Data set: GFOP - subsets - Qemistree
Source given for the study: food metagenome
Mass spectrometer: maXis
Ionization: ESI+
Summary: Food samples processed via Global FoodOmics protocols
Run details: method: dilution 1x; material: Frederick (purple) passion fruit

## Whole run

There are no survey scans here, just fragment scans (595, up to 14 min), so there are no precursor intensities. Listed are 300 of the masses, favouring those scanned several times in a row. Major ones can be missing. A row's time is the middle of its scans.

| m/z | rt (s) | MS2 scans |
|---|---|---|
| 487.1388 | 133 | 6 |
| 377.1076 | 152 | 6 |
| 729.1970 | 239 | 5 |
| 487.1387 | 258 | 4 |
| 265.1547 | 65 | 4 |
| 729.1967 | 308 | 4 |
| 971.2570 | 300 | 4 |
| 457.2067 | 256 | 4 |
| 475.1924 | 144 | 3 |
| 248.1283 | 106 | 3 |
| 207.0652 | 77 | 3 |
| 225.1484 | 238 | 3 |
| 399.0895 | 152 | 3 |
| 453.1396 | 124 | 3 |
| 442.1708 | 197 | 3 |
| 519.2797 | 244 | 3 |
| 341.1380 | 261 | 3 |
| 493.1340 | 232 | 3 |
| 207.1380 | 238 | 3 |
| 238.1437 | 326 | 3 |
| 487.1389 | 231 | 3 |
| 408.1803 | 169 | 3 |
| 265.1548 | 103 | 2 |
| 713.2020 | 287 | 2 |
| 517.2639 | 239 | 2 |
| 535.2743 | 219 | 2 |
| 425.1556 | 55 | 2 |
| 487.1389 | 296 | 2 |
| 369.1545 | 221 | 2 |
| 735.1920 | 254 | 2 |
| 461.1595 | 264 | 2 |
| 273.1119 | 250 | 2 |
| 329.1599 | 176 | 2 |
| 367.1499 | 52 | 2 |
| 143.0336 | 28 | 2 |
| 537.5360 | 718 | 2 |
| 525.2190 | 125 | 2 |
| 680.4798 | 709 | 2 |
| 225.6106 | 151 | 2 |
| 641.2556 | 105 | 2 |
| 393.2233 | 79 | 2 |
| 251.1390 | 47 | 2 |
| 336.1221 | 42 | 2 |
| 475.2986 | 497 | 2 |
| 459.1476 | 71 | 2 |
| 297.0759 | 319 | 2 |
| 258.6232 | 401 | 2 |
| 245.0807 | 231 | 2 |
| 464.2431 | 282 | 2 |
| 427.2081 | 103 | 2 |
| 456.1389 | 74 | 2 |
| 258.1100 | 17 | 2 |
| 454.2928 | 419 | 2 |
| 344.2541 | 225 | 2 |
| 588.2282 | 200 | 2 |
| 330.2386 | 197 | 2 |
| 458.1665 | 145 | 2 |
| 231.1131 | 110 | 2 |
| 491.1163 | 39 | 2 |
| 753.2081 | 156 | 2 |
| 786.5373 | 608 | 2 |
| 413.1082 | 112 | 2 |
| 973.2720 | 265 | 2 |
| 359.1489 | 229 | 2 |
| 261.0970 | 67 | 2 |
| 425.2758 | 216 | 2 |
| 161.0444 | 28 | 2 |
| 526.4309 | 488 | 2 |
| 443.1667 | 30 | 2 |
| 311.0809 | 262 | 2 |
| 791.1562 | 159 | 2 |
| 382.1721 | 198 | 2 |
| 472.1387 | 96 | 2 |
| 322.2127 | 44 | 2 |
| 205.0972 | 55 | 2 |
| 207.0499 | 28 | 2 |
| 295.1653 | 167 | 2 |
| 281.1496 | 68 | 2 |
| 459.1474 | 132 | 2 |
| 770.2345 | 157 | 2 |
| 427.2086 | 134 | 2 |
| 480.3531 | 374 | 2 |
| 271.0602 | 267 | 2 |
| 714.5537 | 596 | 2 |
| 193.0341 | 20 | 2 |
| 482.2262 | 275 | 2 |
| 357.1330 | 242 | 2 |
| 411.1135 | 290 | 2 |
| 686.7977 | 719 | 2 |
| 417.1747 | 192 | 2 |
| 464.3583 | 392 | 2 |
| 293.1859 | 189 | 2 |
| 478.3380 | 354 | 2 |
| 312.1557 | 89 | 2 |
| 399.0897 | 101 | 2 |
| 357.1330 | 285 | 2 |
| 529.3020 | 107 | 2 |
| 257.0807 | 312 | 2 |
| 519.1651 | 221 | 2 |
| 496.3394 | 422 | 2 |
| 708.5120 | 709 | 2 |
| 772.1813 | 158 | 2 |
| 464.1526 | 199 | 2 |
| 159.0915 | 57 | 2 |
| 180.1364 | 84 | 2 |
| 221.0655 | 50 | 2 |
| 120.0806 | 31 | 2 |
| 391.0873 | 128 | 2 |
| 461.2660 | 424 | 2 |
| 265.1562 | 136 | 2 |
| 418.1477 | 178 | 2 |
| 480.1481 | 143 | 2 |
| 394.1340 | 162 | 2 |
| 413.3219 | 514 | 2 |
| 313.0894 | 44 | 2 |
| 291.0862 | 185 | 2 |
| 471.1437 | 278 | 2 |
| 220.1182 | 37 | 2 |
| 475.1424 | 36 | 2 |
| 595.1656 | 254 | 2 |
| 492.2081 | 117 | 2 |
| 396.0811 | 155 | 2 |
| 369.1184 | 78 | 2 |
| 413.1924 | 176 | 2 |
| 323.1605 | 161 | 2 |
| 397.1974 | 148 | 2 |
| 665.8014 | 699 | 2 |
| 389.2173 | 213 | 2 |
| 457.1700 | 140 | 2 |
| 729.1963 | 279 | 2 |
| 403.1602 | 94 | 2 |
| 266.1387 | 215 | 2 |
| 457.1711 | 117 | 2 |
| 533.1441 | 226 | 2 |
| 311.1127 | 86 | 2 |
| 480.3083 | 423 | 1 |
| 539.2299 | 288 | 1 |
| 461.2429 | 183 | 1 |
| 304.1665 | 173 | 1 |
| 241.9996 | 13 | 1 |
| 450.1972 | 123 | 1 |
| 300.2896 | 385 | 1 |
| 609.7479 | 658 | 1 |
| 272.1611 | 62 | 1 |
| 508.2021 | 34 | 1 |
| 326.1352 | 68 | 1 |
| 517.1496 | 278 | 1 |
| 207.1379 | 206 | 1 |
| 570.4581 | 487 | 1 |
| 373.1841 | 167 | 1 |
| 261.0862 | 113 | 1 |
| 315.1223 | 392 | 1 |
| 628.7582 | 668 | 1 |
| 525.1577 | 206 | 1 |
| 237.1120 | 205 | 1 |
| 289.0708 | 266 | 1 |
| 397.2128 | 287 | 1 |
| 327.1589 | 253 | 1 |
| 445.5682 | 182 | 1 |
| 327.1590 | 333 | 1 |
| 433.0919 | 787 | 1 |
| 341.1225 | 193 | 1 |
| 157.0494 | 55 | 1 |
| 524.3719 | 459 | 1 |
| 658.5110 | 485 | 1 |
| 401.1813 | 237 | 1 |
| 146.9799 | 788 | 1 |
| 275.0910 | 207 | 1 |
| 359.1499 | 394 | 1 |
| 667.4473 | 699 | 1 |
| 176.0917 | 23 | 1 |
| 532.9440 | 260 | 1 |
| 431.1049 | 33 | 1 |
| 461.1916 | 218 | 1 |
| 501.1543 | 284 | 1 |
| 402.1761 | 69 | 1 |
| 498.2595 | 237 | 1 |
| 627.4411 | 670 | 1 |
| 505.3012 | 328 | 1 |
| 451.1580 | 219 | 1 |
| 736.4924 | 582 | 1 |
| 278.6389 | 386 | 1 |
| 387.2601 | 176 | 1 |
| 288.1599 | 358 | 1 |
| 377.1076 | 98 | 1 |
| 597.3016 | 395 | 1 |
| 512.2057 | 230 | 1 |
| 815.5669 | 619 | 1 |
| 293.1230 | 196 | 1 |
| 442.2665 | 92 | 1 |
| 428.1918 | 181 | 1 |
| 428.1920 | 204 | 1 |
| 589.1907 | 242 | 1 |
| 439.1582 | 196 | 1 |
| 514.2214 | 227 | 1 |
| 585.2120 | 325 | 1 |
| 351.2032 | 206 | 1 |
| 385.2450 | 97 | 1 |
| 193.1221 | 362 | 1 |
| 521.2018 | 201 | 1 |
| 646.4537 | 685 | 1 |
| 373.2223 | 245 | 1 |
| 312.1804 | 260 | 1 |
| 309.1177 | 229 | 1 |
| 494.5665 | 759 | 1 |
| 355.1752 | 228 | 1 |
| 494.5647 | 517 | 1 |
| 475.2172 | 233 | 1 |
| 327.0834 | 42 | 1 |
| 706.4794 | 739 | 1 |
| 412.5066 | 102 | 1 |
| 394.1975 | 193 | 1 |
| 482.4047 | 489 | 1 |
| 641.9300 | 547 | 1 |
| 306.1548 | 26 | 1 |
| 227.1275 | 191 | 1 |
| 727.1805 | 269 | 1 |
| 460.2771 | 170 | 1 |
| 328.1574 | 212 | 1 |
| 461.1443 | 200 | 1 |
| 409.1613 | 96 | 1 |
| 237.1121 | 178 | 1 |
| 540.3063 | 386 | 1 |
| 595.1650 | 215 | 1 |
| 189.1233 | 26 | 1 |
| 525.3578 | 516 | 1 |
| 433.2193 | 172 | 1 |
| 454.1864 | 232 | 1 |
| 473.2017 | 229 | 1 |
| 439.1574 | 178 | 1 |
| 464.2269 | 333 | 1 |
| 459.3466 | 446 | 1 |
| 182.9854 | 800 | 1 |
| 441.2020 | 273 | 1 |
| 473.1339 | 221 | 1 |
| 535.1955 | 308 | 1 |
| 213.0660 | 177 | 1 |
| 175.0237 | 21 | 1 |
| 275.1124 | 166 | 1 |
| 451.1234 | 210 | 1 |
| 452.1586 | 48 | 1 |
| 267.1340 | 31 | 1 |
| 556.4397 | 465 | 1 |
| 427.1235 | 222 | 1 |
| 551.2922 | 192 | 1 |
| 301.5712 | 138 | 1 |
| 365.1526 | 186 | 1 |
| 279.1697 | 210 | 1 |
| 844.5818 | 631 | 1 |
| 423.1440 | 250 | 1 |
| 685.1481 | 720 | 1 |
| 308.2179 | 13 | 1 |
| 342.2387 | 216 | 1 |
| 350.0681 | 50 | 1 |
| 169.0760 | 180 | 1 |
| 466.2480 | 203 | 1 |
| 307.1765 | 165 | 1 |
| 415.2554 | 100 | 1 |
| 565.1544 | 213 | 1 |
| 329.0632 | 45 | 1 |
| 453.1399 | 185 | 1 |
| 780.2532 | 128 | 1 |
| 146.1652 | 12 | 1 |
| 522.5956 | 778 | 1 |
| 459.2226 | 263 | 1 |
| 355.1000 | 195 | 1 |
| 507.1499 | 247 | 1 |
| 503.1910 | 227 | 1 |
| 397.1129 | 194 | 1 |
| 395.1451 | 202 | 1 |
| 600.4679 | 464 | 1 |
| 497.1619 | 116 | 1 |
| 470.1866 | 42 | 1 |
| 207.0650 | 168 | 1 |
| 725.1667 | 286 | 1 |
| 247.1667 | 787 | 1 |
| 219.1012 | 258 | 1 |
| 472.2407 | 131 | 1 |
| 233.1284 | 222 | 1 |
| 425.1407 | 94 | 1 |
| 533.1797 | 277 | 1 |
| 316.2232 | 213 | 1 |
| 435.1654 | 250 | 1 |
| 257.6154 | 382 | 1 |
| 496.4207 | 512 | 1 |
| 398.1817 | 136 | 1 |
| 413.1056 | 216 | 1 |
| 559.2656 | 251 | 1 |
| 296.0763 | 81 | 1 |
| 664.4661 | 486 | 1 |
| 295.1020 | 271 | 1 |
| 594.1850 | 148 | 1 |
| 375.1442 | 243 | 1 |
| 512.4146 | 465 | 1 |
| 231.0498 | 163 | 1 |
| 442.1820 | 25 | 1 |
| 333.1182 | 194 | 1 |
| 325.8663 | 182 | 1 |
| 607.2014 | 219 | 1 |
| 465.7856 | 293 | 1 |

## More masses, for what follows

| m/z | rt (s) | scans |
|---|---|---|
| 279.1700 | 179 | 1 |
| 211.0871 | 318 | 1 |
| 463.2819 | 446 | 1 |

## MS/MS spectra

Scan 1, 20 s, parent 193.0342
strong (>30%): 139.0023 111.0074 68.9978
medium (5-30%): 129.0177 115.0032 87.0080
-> Neutral formula C6H8O7 ([M+H]+); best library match Citric acid, SMILES O=C(O)CC(O)(CC(=O)O)C(=O)O. Belongs to Carboxylic acids and derivatives.
Assigned peaks:
- 68.9978: C3HO2+
- 87.0080: C3H3O3+
- 111.0074: C5H3O3+
- 115.0032: C4H3O4+
- 129.0177: C5H5O4+

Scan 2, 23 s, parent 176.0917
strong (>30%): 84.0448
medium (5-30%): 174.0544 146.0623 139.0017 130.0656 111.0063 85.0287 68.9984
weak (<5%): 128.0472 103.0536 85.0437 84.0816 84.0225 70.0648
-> Tentatively Poly(gamma-ethyl L-glutamate), CCOC(=O)CCC(N)C(=O)O (C7H13NO4, [M+H]+). Confidence 0.65. Likely class: Carboxylic acids and derivatives.
Assigned peaks:
- 84.0448: C4H6NO+
- 85.0287: C4H5O2+
Structure candidates for C7H13NO4 [M+H]+, most likely first:
- Poly(gamma-ethyl L-glutamate), CCOC(=O)CCC(N)C(=O)O: 65%
- 4-amino-5-ethoxy-5-oxopentanoic acid, CCOC(=O)C(N)CCC(=O)O: 5%
- something else: 30%

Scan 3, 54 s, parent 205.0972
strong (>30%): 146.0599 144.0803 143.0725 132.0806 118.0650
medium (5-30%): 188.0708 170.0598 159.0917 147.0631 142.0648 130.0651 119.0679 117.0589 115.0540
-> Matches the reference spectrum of Tryptophan. Formula C11H12N2O2, ion [M+H]+, structure C(=O)(O)C(N)Cc1c[nH]c2ccccc12. Class: Indoles and derivatives.
Assigned peaks:
- 115.0540: C9H7+
- 118.0650: C8H8N+
- 130.0651: C9H8N+ indolylmethyl (quinolinium)
- 132.0806: C9H10N+
- 142.0648: C10H8N+
- 143.0725: C10H9N+•
- 144.0803: C10H10N+
- 146.0599: C9H8NO+
- 159.0917: C10H11N2+ tryptophan immonium
- 170.0598: C11H8NO+
- 188.0708: C11H10NO2+

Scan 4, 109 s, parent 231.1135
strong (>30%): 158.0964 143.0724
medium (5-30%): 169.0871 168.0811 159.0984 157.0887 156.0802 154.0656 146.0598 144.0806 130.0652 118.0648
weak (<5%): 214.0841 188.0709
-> [M+H]+ of Tetrahydroharman-3-carboxylic acid (C13H14N2O2); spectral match. CC1NC(C(=O)O)Cc2c1[nH]c1ccccc21. (Harmala alkaloids).
Assigned peaks:
- 118.0648: C8H8N+
- 130.0652: C9H8N+ indolylmethyl (quinolinium)
- 143.0724: C10H9N+•
- 144.0806: C10H10N+
- 146.0598: C9H8NO+
- 154.0656: C11H8N+
- 156.0802: C11H10N+
- 158.0964: C11H12N+
- 168.0811: C12H10N+
- 188.0709: C11H10NO2+

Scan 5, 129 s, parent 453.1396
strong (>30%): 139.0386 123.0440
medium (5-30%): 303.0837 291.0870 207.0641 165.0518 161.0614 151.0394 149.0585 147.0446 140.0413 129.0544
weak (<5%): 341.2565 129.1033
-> [M+H]+ of C21H24O11; a weak lead is Catechin 7-O-glucopyranoside, OCC1OC(Oc2cc(O)c3c(c2)OC(c2ccc(O)c(O)c2)C(O)C3)C(O)C(O)C1O or something close to it. Confidence 0.52. Likely class: Flavonoids.
Assigned peaks:
- 123.0440: C7H7O2+
- 129.0544: C6H9O3+
- 139.0386: C7H7O3+
- 147.0446: C9H7O2+
- 149.0585: C9H9O2+
- 151.0394: C8H7O3+
- 207.0641: C11H11O4+
Structure candidates for C21H24O11 [M+H]+, most likely first:
- Catechin 7-O-glucopyranoside, OCC1OC(Oc2cc(O)c3c(c2)OC(c2ccc(O)c(O)c2)C(O)C3)C(O)C(O)C1O: 31%
- Catechin-5-O-glucoside, OCC1OC(Oc2cc(O)cc3c2CC(O)C(c2ccc(O)c(O)c2)O3)C(O)C(O)C1O: 17%
- Catechin 4'-O-glucopyranoside, OCC1OC(Oc2ccc(C3Oc4cc(O)cc(O)c4CC3O)cc2O)C(O)C(O)C1O: 7%
- Catechin 3'-glucoside, OCC1OC(Oc2cc(C3Oc4cc(O)cc(O)c4CC3O)ccc2O)C(O)C(O)C1O: 5%
- something else: 40%

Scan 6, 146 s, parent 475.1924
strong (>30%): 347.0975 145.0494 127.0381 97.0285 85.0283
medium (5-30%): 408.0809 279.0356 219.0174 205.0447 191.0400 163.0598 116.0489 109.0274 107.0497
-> amygdalin, N#CC(OC1OC(COC2OC(CO)C(O)C(O)C2O)C(O)C(O)C1O)c1ccccc1 or a close isomer (C20H27NO11, [M+NH4]+). Confidence 0.93. Likely class: Organooxygen compounds.
Assigned peaks:
- 85.0283: C4H5O2+
- 97.0285: C5H5O2+
- 107.0497: C7H7O+
- 109.0274: C6H5O2+
- 116.0489: C8H6N+
- 127.0381: C6H7O3+
- 145.0494: C6H9O4+
- 163.0598: C6H11O5+
- 205.0447: C6H9N2O6+
- 347.0975: C14H19O10+
Structure candidates for C20H27NO11 [M+NH4]+, most likely first:
- amygdalin, N#CC(OC1OC(COC2OC(CO)C(O)C(O)C2O)C(O)C(O)C1O)c1ccccc1: 45%
- Eucalyptosin A, N#CC(OC1OC(CO)C(O)C(O)C1OC1OC(CO)C(O)C(O)C1O)c1ccccc1: 4%
- N#CC(OC1OC(CO)C(OC2OC(CO)C(O)C(O)C2O)C(O)C1O)c1ccccc1: 4%
- something else: 47%

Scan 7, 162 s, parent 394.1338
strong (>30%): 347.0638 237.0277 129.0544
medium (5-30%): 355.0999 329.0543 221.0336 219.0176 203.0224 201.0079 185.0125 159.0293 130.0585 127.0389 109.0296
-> [M+NH4]+ of C15H20O11; a weak lead is Furaneol 4-(6-malonylglucoside), CC1=C(OC2OC(COC(=O)CC(=O)O)C(O)C(O)C2O)C(=O)C(C)O1 or something close to it.

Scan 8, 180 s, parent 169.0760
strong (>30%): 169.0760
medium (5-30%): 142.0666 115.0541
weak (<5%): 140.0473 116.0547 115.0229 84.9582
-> Tentatively Norharman, c1ccc2c(c1)[nH]c1cnccc12 (C11H8N2, [M+H]+). A better scan would help confirm this. Confidence 0.51.
Assigned peaks:
- 115.0541: C9H7+
- 169.0760: precursor
Structure candidates for C11H8N2 [M+H]+, most likely first:
- Norharman, c1ccc2c(c1)[nH]c1cnccc12: 51%
- 5-Carboline, c1ccc2c(c1)[nH]c1ccncc12: 4%
- something else: 45%

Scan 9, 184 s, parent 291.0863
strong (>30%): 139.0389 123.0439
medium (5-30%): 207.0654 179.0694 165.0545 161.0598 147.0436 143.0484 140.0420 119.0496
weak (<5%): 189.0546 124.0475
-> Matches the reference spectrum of epicatechin. Formula C15H14O6, ion [M+H]+, structure Oc1cc(O)c2c(c1)OC(c1ccc(O)c(O)c1)C(O)C2. Could also be 3`,4,4`,5,7-Pentahydroxyflavan (Oc1cc(O)c2c(c1)OC(c1ccc(O)c(O)c1)CC2O). Belongs to Flavonoids.
Assigned peaks:
- 119.0496: C8H7O+
- 123.0439: C7H7O2+
- 139.0389: C7H7O3+
- 143.0484: C10H7O+
- 147.0436: C9H7O2+
- 161.0598: C10H9O2+
- 165.0545: C9H9O3+
- 179.0694: C10H11O3+
- 189.0546: C11H9O3+
- 207.0654: C11H11O4+

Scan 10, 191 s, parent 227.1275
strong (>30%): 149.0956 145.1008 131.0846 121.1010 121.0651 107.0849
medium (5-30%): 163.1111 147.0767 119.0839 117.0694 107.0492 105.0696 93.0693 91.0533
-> Neutral formula C12H18O4 ([M+H]+); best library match 12-hydroxyjasmonic acid, SMILES C1CC(CC(=O)O)C(CC=CCCO)C1=O. Compound class: Lipids and lipid-like molecules / Fatty Acyls.
Assigned peaks:
- 91.0533: C7H7+
- 93.0693: C7H9+
- 105.0696: C8H9+
- 107.0492: C7H7O+
- 107.0849: C8H11+
- 117.0694: C9H9+
- 121.0651: C8H9O+
- 121.1010: C9H13+
- 131.0846: C10H11+
- 145.1008: C11H13+
- 149.0956: C10H13O+
- 163.1111: C11H15O+

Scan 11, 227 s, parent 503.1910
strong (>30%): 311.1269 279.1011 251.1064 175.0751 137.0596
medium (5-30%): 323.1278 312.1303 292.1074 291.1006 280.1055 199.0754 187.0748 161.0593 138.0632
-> Dehydrodiconiferyl alcohol 4-O-beta-D-glucopyranoside, C26H32O11, [M+H-H2O]+, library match (level 2). SMILES COc1cc(C2Oc3c(OC)cc(C=CCO)cc3C2CO)ccc1OC1OC(CO)C(O)C(O)C1O Isomers are not excluded. Belongs to Phenylpropanoids and polyketides / 2-arylbenzofuran flavonoids.
Assigned peaks:
- 137.0596: C8H9O2+
- 161.0593: C10H9O2+
- 175.0751: C11H11O2+
- 187.0748: C12H11O2+
- 199.0754: C13H11O2+
- 251.1064: C17H15O2+
- 279.1011: C18H15O3+
- 291.1006: C19H15O3+
- 311.1269: C19H19O4+
- 323.1278: C20H19O4+

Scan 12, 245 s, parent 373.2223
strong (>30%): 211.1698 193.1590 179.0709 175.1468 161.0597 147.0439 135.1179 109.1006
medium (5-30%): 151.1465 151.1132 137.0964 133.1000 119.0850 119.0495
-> [M+H]+ of C19H32O7; a weak lead is CC1=C(CCC(C)OC2OC(CO)C(O)C(O)C2O)C(C)(C)CC(=O)C1 or something close to it. Confidence 0.56.
Assigned peaks:
- 109.1006: C8H13+
- 119.0495: C8H7O+
- 119.0850: C9H11+
- 133.1000: C10H13+
- 137.0964: C9H13O+
- 147.0439: C9H7O2+
- 161.0597: C10H9O2+
- 179.0709: C10H11O3+
- 193.1590: C13H21O+
- 211.1698: C13H23O2+
Structure candidates for C19H32O7 [M+H]+, most likely first:
- CC1=CC(=O)CC(C)(C)C1CCC(C)OC1OC(CO)C(O)C(O)C1O: 4%
- CC1=C(CCC(C)OC2OC(CO)C(O)C(O)C2O)C(C)(C)CC(=O)C1: 4%
- CC(=O)C=CC1C(C)CC(OC2OC(CO)C(O)C(O)C2O)CC1(C)C: 3%
- something else: 89%

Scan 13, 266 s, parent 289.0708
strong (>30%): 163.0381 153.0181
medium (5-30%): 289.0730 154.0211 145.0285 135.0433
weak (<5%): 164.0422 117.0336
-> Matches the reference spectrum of Eriodictyol. Formula C15H12O6, ion [M+H]+, structure O=C1CC(c2ccc(O)c(O)c2)Oc2cc(O)cc(O)c21. Ambiguous: O=C1c2cc(O)cc(O)c2OCC1c1ccc(O)c(O)c1 fits too. (Phenylpropanoids and polyketides > Flavonoids).
Assigned peaks:
- 117.0336: C8H5O+
- 135.0433: C8H7O2+
- 145.0285: C9H5O2+
- 153.0181: C7H5O4+
- 163.0381: C9H7O3+
- 289.0730: precursor

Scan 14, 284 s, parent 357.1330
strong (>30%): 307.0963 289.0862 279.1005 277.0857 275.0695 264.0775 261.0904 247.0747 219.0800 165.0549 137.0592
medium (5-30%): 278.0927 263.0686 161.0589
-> [M+H]+ of C20H20O6; a weak lead is Balanophonin, COc1cc(C2Oc3c(OC)cc(C=CC=O)cc3C2CO)ccc1O or something close to it. Confidence 0.51.
Assigned peaks:
- 137.0592: C8H9O2+
- 161.0589: C10H9O2+
- 165.0549: C9H9O3+
- 219.0800: C16H11O+
- 247.0747: C17H11O2+
- 261.0904: C18H13O2+
- 264.0775: C17H12O3+•
- 275.0695: C18H11O3+
- 277.0857: C18H13O3+
- 278.0927: C18H14O3+•
- 279.1005: C18H15O3+
- 289.0862: C19H13O3+
- 307.0963: C19H15O4+
Structure candidates for C20H20O6 [M+H]+, most likely first:
- Balanophonin, COc1cc(C2Oc3c(OC)cc(C=CC=O)cc3C2CO)ccc1O: 41%
- COc1cc2c(cc1O)-c1c(OC)cc(C=CC=O)cc1C(CO)C2O: 4%
- something else: 55%

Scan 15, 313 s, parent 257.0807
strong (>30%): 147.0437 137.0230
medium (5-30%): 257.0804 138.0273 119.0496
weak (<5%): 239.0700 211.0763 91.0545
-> [M+H]+ of C15H12O4; probably isoliquiritigenin, O=C(C=Cc1ccc(O)cc1)c1ccc(O)cc1O or a near isomer. Confidence 0.87. Likely class: Linear 1,3-diarylpropanoids.
Assigned peaks:
- 119.0496: C8H7O+
- 137.0230: C7H5O3+
- 147.0437: C9H7O2+
- 257.0804: precursor
Structure candidates for C15H12O4 [M+H]+, most likely first:
- isoliquiritigenin, O=C(C=Cc1ccc(O)cc1)c1ccc(O)cc1O: 42%
- Liquiritigenin, O=C1CC(c2ccc(O)cc2)Oc2cc(O)ccc21: 12%
- something else: 46%

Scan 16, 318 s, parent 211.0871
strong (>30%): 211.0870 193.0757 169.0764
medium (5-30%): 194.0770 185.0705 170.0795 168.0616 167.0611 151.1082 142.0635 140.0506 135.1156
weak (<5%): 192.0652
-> Putatively 1-acetyl beta carboline (C13H10N2O, [M+H]+): CC(=O)c1nccc2c1[nH]c1ccccc12. Class: Alkaloids and derivatives > Harmala alkaloids.
Assigned peaks:
- 167.0611: C11H7N2+
- 169.0764: C11H9N2+
- 185.0705: C11H9N2O+
- 193.0757: C13H9N2+
- 211.0870: precursor

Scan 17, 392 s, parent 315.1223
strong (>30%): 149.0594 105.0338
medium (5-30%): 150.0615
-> [M+H]+ of C18H18O5; probably Diethylene glycol dibenzoate, O=C(OCCOCCOC(=O)c1ccccc1)c1ccccc1 or a near isomer. Confidence 0.89.
Assigned peaks:
- 105.0338: C7H5O+
- 149.0594: C9H9O2+
Structure candidates for C18H18O5 [M+H]+, most likely first:
- Diethylene glycol dibenzoate, O=C(OCCOCCOC(=O)c1ccccc1)c1ccccc1: 42%
- something else: 58%

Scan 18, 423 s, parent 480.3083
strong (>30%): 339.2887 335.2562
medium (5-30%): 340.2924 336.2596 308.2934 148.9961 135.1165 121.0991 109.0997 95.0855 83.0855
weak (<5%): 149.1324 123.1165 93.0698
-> Level 3: LPE 18:1 | C23H46NO7P | [M+H]+. The chain is known only by its carbons and double bonds.
Assigned peaks:
- 83.0855: C6H11+
- 93.0698: C7H9+
- 95.0855: C7H11+
- 123.1165: C9H15+
- 135.1165: C10H15+
- 149.1324: C11H17+
- 339.2887: C21H39O3+

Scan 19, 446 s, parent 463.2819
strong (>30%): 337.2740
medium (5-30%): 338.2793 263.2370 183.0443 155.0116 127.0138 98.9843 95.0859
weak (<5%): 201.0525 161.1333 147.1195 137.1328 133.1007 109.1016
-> [M+H]+ of C23H43O7P; a weak lead is CCCCCC=CCC=CCCCCCCCC(=O)OCC(O)COP(=O)(O)OCC or something close to it. Confidence 0.52. Likely class: Glycerophospholipids.
Assigned peaks:
- 95.0859: C7H11+
- 98.9843: H4O4P+
- 133.1007: C10H13+
- 183.0443: C12H7O2+
- 201.0525: C5H14O6P+
- 263.2370: C18H31O+
- 337.2740: C21H37O3+
Structure candidates for C23H43O7P [M+H]+, most likely first:
- CCCCCC=CCC=CCCCCCCCC(=O)OCC(O)COP(=O)(O)OCC: 41%
- CCCCCC=CCC=CCCCCCCCC(=O)OC(CO)COP(=O)(O)OCC (in silico): 5%
- something else: 54%

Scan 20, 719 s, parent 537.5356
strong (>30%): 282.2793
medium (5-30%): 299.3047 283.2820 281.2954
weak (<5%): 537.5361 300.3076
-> [M+H]+ of C34H68N2O2; a weak lead is N-[2-(hexadecanoylamino)ethyl]hexadecanamide, CCCCCCCCCCCCCCCC(=O)NCCNC(=O)CCCCCCCCCCCCCCC or something close to it. Confidence 0.68. Likely class: Fatty Acyls.
Assigned peaks:
- 281.2954: C18H37N2+
- 282.2793: C18H36NO+
- 299.3047: C18H39N2O+
- 537.5361: precursor

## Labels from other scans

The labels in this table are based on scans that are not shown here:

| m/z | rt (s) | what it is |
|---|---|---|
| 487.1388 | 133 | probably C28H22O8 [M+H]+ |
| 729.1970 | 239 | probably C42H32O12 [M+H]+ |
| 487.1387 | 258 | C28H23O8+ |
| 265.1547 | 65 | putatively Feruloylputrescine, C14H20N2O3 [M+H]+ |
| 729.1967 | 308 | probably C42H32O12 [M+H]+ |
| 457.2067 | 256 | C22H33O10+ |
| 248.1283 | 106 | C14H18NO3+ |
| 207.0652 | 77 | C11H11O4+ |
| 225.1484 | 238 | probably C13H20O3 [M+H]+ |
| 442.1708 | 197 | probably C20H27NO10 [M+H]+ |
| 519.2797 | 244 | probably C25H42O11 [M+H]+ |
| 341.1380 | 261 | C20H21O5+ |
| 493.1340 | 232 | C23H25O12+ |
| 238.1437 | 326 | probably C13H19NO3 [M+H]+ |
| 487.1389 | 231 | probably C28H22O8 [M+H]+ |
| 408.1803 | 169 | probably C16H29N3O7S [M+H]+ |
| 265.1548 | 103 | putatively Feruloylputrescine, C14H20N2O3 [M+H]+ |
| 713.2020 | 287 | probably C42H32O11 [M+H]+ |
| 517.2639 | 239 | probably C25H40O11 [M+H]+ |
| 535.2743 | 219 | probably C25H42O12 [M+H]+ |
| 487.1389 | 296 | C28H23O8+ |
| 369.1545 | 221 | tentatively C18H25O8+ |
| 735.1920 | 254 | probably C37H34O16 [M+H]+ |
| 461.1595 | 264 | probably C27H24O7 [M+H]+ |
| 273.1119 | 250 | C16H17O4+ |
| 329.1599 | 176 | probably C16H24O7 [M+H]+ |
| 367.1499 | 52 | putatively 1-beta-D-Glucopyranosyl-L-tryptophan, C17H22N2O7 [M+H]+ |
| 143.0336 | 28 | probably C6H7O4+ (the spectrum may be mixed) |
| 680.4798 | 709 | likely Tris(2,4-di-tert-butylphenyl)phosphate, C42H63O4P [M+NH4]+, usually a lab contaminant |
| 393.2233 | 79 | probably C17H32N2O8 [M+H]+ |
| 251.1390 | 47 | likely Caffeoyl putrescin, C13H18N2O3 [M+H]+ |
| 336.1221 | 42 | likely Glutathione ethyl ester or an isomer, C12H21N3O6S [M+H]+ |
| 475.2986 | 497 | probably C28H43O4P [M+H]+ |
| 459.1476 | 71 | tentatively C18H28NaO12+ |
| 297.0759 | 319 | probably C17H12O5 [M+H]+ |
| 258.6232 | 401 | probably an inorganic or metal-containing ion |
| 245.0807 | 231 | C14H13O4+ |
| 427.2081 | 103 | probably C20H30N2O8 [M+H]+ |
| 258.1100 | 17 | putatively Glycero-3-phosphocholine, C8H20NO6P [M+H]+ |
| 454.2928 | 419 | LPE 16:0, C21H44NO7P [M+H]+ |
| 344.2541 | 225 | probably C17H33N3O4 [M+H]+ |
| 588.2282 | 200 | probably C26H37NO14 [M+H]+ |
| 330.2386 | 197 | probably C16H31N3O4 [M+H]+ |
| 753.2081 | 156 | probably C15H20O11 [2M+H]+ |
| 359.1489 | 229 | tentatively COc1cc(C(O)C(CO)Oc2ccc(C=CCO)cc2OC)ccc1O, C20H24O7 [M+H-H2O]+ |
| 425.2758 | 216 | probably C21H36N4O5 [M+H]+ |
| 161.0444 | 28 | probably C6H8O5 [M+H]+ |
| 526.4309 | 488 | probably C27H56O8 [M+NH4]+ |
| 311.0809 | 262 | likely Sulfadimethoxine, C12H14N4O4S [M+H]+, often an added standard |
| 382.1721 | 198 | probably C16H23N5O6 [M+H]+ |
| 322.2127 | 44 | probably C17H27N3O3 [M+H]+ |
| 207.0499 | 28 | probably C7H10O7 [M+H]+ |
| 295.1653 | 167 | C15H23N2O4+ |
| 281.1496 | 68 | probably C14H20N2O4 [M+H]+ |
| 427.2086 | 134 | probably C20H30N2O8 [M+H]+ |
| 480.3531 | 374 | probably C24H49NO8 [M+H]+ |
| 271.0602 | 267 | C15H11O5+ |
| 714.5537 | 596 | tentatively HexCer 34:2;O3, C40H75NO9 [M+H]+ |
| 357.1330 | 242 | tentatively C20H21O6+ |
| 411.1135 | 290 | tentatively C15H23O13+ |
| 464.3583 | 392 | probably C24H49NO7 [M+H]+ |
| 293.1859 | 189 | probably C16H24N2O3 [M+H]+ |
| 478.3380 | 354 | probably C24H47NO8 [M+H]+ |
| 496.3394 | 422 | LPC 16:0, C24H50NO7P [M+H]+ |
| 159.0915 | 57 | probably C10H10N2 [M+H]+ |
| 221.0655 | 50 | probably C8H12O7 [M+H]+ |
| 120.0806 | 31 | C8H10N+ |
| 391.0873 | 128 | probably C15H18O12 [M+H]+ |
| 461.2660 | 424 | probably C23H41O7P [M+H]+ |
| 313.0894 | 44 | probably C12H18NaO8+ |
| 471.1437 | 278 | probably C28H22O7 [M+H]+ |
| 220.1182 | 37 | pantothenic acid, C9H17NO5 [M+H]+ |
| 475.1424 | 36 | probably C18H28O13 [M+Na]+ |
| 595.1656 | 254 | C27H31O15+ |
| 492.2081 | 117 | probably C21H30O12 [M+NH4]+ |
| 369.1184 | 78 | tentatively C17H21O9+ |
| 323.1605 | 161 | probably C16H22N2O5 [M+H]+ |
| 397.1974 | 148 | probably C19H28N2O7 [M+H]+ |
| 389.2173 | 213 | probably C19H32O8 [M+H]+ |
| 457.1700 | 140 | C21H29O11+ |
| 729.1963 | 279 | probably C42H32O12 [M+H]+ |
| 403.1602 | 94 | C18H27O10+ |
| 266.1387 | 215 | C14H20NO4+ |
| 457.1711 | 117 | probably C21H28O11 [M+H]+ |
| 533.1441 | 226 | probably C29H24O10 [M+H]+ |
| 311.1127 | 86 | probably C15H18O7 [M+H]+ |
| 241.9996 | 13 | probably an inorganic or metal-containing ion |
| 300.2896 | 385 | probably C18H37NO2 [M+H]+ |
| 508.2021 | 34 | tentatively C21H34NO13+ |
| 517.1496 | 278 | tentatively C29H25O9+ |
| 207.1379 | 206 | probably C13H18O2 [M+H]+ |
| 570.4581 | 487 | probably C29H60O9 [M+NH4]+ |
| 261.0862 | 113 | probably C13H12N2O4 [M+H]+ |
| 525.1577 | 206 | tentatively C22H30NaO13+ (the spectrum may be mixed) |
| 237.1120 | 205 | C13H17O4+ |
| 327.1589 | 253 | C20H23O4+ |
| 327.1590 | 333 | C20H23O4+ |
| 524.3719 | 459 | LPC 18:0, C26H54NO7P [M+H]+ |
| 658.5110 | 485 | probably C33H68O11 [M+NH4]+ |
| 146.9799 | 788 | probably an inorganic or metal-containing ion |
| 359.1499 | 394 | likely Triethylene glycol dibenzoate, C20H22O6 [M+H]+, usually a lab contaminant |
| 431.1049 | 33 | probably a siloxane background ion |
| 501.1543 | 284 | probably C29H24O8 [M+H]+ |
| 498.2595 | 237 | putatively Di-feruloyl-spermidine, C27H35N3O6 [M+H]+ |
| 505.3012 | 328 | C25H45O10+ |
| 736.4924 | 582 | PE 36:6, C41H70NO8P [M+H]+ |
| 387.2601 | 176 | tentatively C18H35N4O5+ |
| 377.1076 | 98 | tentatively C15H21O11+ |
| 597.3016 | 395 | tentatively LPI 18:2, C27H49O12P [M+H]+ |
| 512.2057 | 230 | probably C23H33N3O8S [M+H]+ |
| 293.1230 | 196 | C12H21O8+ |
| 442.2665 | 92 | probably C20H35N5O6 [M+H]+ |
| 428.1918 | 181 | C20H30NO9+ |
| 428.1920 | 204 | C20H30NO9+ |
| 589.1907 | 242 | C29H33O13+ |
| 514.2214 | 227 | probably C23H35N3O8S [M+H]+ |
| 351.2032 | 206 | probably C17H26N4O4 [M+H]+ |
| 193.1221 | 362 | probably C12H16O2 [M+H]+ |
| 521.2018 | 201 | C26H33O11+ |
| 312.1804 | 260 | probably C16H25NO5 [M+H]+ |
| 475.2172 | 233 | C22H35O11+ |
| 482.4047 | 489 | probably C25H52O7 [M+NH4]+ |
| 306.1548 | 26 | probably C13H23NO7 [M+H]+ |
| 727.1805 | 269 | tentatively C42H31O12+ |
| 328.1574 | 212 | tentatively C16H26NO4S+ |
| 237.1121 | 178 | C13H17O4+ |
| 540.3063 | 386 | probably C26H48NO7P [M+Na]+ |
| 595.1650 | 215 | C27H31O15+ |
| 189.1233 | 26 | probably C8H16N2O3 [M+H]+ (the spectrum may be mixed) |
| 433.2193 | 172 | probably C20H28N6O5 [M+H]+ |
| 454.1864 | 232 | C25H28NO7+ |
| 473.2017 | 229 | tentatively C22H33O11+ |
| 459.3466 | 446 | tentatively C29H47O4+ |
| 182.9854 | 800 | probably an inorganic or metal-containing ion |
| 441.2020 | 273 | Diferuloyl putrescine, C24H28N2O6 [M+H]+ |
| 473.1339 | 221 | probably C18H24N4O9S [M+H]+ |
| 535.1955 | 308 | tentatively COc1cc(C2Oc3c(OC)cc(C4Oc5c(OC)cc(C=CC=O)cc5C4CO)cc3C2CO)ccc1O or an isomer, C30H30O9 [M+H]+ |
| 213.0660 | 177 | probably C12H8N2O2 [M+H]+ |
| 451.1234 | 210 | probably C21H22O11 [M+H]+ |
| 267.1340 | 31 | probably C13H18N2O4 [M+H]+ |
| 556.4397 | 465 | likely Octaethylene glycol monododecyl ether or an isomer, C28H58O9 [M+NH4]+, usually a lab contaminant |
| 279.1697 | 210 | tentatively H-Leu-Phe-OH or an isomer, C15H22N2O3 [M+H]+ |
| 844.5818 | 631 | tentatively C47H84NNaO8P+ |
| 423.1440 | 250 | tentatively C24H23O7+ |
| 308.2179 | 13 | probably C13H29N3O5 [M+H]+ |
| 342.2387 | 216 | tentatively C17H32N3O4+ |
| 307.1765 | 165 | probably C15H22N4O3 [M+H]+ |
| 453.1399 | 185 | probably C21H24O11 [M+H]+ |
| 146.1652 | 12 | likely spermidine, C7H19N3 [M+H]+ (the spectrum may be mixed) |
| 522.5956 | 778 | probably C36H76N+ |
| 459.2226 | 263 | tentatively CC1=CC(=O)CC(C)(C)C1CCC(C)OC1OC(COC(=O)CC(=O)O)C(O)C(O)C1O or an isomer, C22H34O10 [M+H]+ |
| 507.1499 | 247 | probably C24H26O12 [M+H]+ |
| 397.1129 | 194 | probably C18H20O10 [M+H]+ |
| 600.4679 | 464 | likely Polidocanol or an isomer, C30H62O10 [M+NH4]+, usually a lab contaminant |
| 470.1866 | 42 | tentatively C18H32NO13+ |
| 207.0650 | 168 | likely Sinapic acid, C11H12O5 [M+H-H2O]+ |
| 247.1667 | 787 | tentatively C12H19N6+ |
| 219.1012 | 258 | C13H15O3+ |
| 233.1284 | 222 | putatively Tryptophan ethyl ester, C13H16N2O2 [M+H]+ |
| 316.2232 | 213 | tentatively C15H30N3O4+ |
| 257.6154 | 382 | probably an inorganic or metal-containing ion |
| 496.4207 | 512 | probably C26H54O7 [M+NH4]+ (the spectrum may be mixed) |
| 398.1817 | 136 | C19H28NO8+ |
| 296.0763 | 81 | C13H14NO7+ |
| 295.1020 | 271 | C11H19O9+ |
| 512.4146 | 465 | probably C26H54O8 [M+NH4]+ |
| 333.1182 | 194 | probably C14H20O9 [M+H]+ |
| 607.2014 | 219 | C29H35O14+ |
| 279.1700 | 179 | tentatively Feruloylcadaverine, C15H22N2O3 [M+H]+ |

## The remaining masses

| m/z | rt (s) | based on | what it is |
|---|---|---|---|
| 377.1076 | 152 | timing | probably [M+H]+ of the molecule that gives 753.2081 (C15H20O11) |
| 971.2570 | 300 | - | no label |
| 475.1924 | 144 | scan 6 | amygdalin or an isomer, C20H27NO11 [M+NH4]+ |
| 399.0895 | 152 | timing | probably [M+Na]+ of the molecule that gives 753.2081 (C15H20O11) |
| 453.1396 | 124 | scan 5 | tentatively Catechin 7-O-glucopyranoside or an isomer, C21H24O11 [M+H]+ |
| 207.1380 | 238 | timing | probably [M+H-H2O]+ of the molecule that gives 225.1484 (C13H20O3) |
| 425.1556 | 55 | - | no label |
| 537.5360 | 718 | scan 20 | tentatively N-[2-(hexadecanoylamino)ethyl]hexadecanamide or an isomer, C34H68N2O2 [M+H]+, usually a lab contaminant |
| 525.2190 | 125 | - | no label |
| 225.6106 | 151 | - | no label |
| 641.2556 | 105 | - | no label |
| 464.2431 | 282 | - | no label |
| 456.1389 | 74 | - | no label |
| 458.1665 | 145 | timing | probably [M+H]+ of the molecule that gives 475.1924 (amygdalin or an isomer) |
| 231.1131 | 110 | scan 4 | putatively Tetrahydroharman-3-carboxylic acid, C13H14N2O2 [M+H]+ |
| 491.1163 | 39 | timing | probably [M+K]+ of the molecule that gives 475.1424 (C18H28O13) |
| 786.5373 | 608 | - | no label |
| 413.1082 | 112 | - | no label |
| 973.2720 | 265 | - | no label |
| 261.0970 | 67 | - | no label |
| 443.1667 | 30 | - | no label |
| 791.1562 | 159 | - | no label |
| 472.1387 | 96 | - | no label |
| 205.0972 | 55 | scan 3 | putatively Tryptophan, C11H12N2O2 [M+H]+ |
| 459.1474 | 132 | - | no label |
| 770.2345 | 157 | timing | probably [2M+NH4]+ of the molecule that gives 394.1340 (tentatively Furaneol 4-(6-malonylglucoside) or an isomer) |
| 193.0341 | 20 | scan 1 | putatively Citric acid, C6H8O7 [M+H]+ |
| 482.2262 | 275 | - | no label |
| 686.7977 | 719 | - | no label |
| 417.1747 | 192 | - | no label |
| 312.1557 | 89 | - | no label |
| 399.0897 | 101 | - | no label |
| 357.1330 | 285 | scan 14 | tentatively Balanophonin or an isomer, C20H20O6 [M+H]+ |
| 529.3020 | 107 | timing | probably [2M+H]+ of the molecule that gives 265.1548 (putatively Feruloylputrescine) |
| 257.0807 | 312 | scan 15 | likely isoliquiritigenin or an isomer, C15H12O4 [M+H]+ |
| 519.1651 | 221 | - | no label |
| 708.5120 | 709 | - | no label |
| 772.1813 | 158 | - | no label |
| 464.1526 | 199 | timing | probably [M+Na]+ of the molecule that gives 442.1708 (C20H27NO10) |
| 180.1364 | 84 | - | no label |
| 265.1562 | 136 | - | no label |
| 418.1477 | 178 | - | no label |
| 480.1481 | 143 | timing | probably [M+Na]+ of the molecule that gives 475.1924 (amygdalin or an isomer) |
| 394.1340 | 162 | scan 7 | tentatively Furaneol 4-(6-malonylglucoside) or an isomer, C15H20O11 [M+NH4]+ |
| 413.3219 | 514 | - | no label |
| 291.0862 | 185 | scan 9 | putatively epicatechin or an isomer, C15H14O6 [M+H]+ |
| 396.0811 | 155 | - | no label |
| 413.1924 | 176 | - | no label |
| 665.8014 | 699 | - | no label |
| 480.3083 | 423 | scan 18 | LPE 18:1, C23H46NO7P [M+H]+ |
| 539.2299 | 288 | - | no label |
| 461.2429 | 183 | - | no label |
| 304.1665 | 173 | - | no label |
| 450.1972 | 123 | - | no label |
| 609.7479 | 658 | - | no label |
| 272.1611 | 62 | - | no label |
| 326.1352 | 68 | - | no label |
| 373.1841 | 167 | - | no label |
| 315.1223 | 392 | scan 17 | likely Diethylene glycol dibenzoate or an isomer, C18H18O5 [M+H]+, usually a lab contaminant |
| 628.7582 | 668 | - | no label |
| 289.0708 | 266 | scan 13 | putatively Eriodictyol or an isomer, C15H12O6 [M+H]+ |
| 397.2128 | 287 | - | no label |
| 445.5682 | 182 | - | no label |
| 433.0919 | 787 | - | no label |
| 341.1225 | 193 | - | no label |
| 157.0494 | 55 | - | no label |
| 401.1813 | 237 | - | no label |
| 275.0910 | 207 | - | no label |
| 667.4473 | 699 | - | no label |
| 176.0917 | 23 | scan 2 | tentatively Poly(gamma-ethyl L-glutamate), C7H13NO4 [M+H]+ |
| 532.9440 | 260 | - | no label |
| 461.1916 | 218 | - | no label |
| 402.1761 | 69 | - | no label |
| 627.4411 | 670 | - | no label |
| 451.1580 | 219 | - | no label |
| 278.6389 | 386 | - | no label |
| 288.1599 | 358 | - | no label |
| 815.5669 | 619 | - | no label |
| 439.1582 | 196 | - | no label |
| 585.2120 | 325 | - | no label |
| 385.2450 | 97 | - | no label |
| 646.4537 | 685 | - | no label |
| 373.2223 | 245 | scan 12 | tentatively CC1=C(CCC(C)OC2OC(CO)C(O)C(O)C2O)C(C)(C)CC(=O)C1 or an isomer, C19H32O7 [M+H]+ |
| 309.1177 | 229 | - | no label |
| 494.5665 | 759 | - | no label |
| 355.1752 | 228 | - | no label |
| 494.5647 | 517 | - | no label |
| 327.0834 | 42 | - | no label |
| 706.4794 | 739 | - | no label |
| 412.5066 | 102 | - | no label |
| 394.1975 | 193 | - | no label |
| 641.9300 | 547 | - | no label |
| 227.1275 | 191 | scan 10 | putatively 12-hydroxyjasmonic acid, C12H18O4 [M+H]+ |
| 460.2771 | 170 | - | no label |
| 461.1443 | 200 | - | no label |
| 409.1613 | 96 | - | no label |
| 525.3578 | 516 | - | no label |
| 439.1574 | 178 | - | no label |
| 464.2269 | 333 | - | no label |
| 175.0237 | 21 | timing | probably [M+H-H2O]+ of the molecule that gives 193.0341 (putatively Citric acid) |
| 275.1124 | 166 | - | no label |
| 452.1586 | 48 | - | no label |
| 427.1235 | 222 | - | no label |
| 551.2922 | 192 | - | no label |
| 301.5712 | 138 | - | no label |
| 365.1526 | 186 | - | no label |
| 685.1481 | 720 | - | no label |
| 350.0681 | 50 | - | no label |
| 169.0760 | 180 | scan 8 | tentatively Norharman, C11H8N2 [M+H]+ |
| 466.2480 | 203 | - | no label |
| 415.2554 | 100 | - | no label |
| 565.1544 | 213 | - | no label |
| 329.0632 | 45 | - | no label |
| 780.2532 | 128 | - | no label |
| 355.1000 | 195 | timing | probably [M+Na]+ of the molecule that gives 333.1182 (C14H20O9) |
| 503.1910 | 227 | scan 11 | putatively Dehydrodiconiferyl alcohol 4-O-beta-D-glucopyranoside or an isomer, C26H32O11 [M+H-H2O]+ |
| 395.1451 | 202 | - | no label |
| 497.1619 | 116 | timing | probably [M+Na]+ of the molecule that gives 492.2081 (C21H30O12) |
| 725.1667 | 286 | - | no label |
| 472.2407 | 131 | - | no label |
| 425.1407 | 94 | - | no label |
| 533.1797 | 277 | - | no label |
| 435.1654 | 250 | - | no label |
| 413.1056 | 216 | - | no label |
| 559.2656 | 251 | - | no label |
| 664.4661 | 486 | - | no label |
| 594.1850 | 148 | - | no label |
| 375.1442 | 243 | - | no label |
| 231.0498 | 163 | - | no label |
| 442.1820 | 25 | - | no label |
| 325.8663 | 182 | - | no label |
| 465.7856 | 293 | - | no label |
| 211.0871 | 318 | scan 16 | putatively 1-acetyl beta carboline, C13H10N2O [M+H]+ |
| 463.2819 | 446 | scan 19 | tentatively CCCCCC=CCC=CCCCCCCCC(=O)OCC(O)COP(=O)(O)OCC or an isomer, C23H43O7P [M+H]+ |

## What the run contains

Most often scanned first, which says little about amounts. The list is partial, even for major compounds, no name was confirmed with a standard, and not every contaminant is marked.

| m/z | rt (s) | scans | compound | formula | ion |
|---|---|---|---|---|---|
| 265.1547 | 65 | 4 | putatively Feruloylputrescine | C14H20N2O3 | [M+H]+ |
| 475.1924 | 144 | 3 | amygdalin or an isomer | C20H27NO11 | [M+NH4]+ |
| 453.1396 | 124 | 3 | tentatively Catechin 7-O-glucopyranoside or an isomer | C21H24O11 | [M+H]+ |
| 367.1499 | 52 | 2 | putatively 1-beta-D-Glucopyranosyl-L-tryptophan | C17H22N2O7 | [M+H]+ |
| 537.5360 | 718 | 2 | tentatively N-[2-(hexadecanoylamino)ethyl]hexadecanamide or an isomer, usually a lab contaminant | C34H68N2O2 | [M+H]+ |
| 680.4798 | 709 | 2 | likely Tris(2,4-di-tert-butylphenyl)phosphate, usually a lab contaminant | C42H63O4P | [M+NH4]+ |
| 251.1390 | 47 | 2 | likely Caffeoyl putrescin | C13H18N2O3 | [M+H]+ |
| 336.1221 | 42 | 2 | likely Glutathione ethyl ester or an isomer | C12H21N3O6S | [M+H]+ |
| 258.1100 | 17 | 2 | putatively Glycero-3-phosphocholine | C8H20NO6P | [M+H]+ |
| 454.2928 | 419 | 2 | LPE 16:0 | C21H44NO7P | [M+H]+ |
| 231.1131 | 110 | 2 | putatively Tetrahydroharman-3-carboxylic acid | C13H14N2O2 | [M+H]+ |
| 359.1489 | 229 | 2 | tentatively COc1cc(C(O)C(CO)Oc2ccc(C=CCO)cc2OC)ccc1O | C20H24O7 | [M+H-H2O]+ |
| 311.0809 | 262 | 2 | likely Sulfadimethoxine, often an added standard | C12H14N4O4S | [M+H]+ |
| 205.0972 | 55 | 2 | putatively Tryptophan | C11H12N2O2 | [M+H]+ |
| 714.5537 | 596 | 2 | tentatively HexCer 34:2;O3 | C40H75NO9 | [M+H]+ |
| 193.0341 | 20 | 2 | putatively Citric acid | C6H8O7 | [M+H]+ |
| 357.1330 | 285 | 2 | tentatively Balanophonin or an isomer | C20H20O6 | [M+H]+ |
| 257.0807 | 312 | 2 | likely isoliquiritigenin or an isomer | C15H12O4 | [M+H]+ |
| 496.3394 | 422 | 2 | LPC 16:0 | C24H50NO7P | [M+H]+ |
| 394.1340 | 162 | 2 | tentatively Furaneol 4-(6-malonylglucoside) or an isomer | C15H20O11 | [M+NH4]+ |
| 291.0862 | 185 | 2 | putatively epicatechin or an isomer | C15H14O6 | [M+H]+ |
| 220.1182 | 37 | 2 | pantothenic acid | C9H17NO5 | [M+H]+ |
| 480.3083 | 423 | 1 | LPE 18:1 | C23H46NO7P | [M+H]+ |
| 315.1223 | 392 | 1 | likely Diethylene glycol dibenzoate or an isomer, usually a lab contaminant | C18H18O5 | [M+H]+ |
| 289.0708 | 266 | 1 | putatively Eriodictyol or an isomer | C15H12O6 | [M+H]+ |
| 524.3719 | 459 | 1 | LPC 18:0 | C26H54NO7P | [M+H]+ |
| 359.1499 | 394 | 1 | likely Triethylene glycol dibenzoate, usually a lab contaminant | C20H22O6 | [M+H]+ |
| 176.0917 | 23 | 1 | tentatively Poly(gamma-ethyl L-glutamate) | C7H13NO4 | [M+H]+ |
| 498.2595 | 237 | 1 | putatively Di-feruloyl-spermidine | C27H35N3O6 | [M+H]+ |
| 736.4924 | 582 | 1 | PE 36:6 | C41H70NO8P | [M+H]+ |
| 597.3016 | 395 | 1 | tentatively LPI 18:2 | C27H49O12P | [M+H]+ |
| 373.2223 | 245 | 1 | tentatively CC1=C(CCC(C)OC2OC(CO)C(O)C(O)C2O)C(C)(C)CC(=O)C1 or an isomer | C19H32O7 | [M+H]+ |
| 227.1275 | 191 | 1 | putatively 12-hydroxyjasmonic acid | C12H18O4 | [M+H]+ |
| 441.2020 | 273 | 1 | Diferuloyl putrescine | C24H28N2O6 | [M+H]+ |
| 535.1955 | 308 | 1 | tentatively COc1cc(C2Oc3c(OC)cc(C4Oc5c(OC)cc(C=CC=O)cc5C4CO)cc3C2CO)ccc1O or an isomer | C30H30O9 | [M+H]+ |
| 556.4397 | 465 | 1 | likely Octaethylene glycol monododecyl ether or an isomer, usually a lab contaminant | C28H58O9 | [M+NH4]+ |
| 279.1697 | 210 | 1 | tentatively H-Leu-Phe-OH or an isomer | C15H22N2O3 | [M+H]+ |
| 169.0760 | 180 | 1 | tentatively Norharman | C11H8N2 | [M+H]+ |
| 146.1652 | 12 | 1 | likely spermidine (the spectrum may be mixed) | C7H19N3 | [M+H]+ |
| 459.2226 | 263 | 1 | tentatively CC1=CC(=O)CC(C)(C)C1CCC(C)OC1OC(COC(=O)CC(=O)O)C(O)C(O)C1O or an isomer | C22H34O10 | [M+H]+ |
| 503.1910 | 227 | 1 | putatively Dehydrodiconiferyl alcohol 4-O-beta-D-glucopyranoside or an isomer | C26H32O11 | [M+H-H2O]+ |
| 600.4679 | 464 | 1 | likely Polidocanol or an isomer, usually a lab contaminant | C30H62O10 | [M+NH4]+ |
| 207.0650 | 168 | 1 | likely Sinapic acid | C11H12O5 | [M+H-H2O]+ |
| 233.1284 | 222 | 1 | putatively Tryptophan ethyl ester | C13H16N2O2 | [M+H]+ |
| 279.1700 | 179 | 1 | tentatively Feruloylcadaverine | C15H22N2O3 | [M+H]+ |
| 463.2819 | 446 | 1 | tentatively CCCCCC=CCC=CCCCCCCCC(=O)OCC(O)COP(=O)(O)OCC or an isomer | C23H43O7P | [M+H]+ |
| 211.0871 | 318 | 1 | putatively 1-acetyl beta carboline | C13H10N2O | [M+H]+ |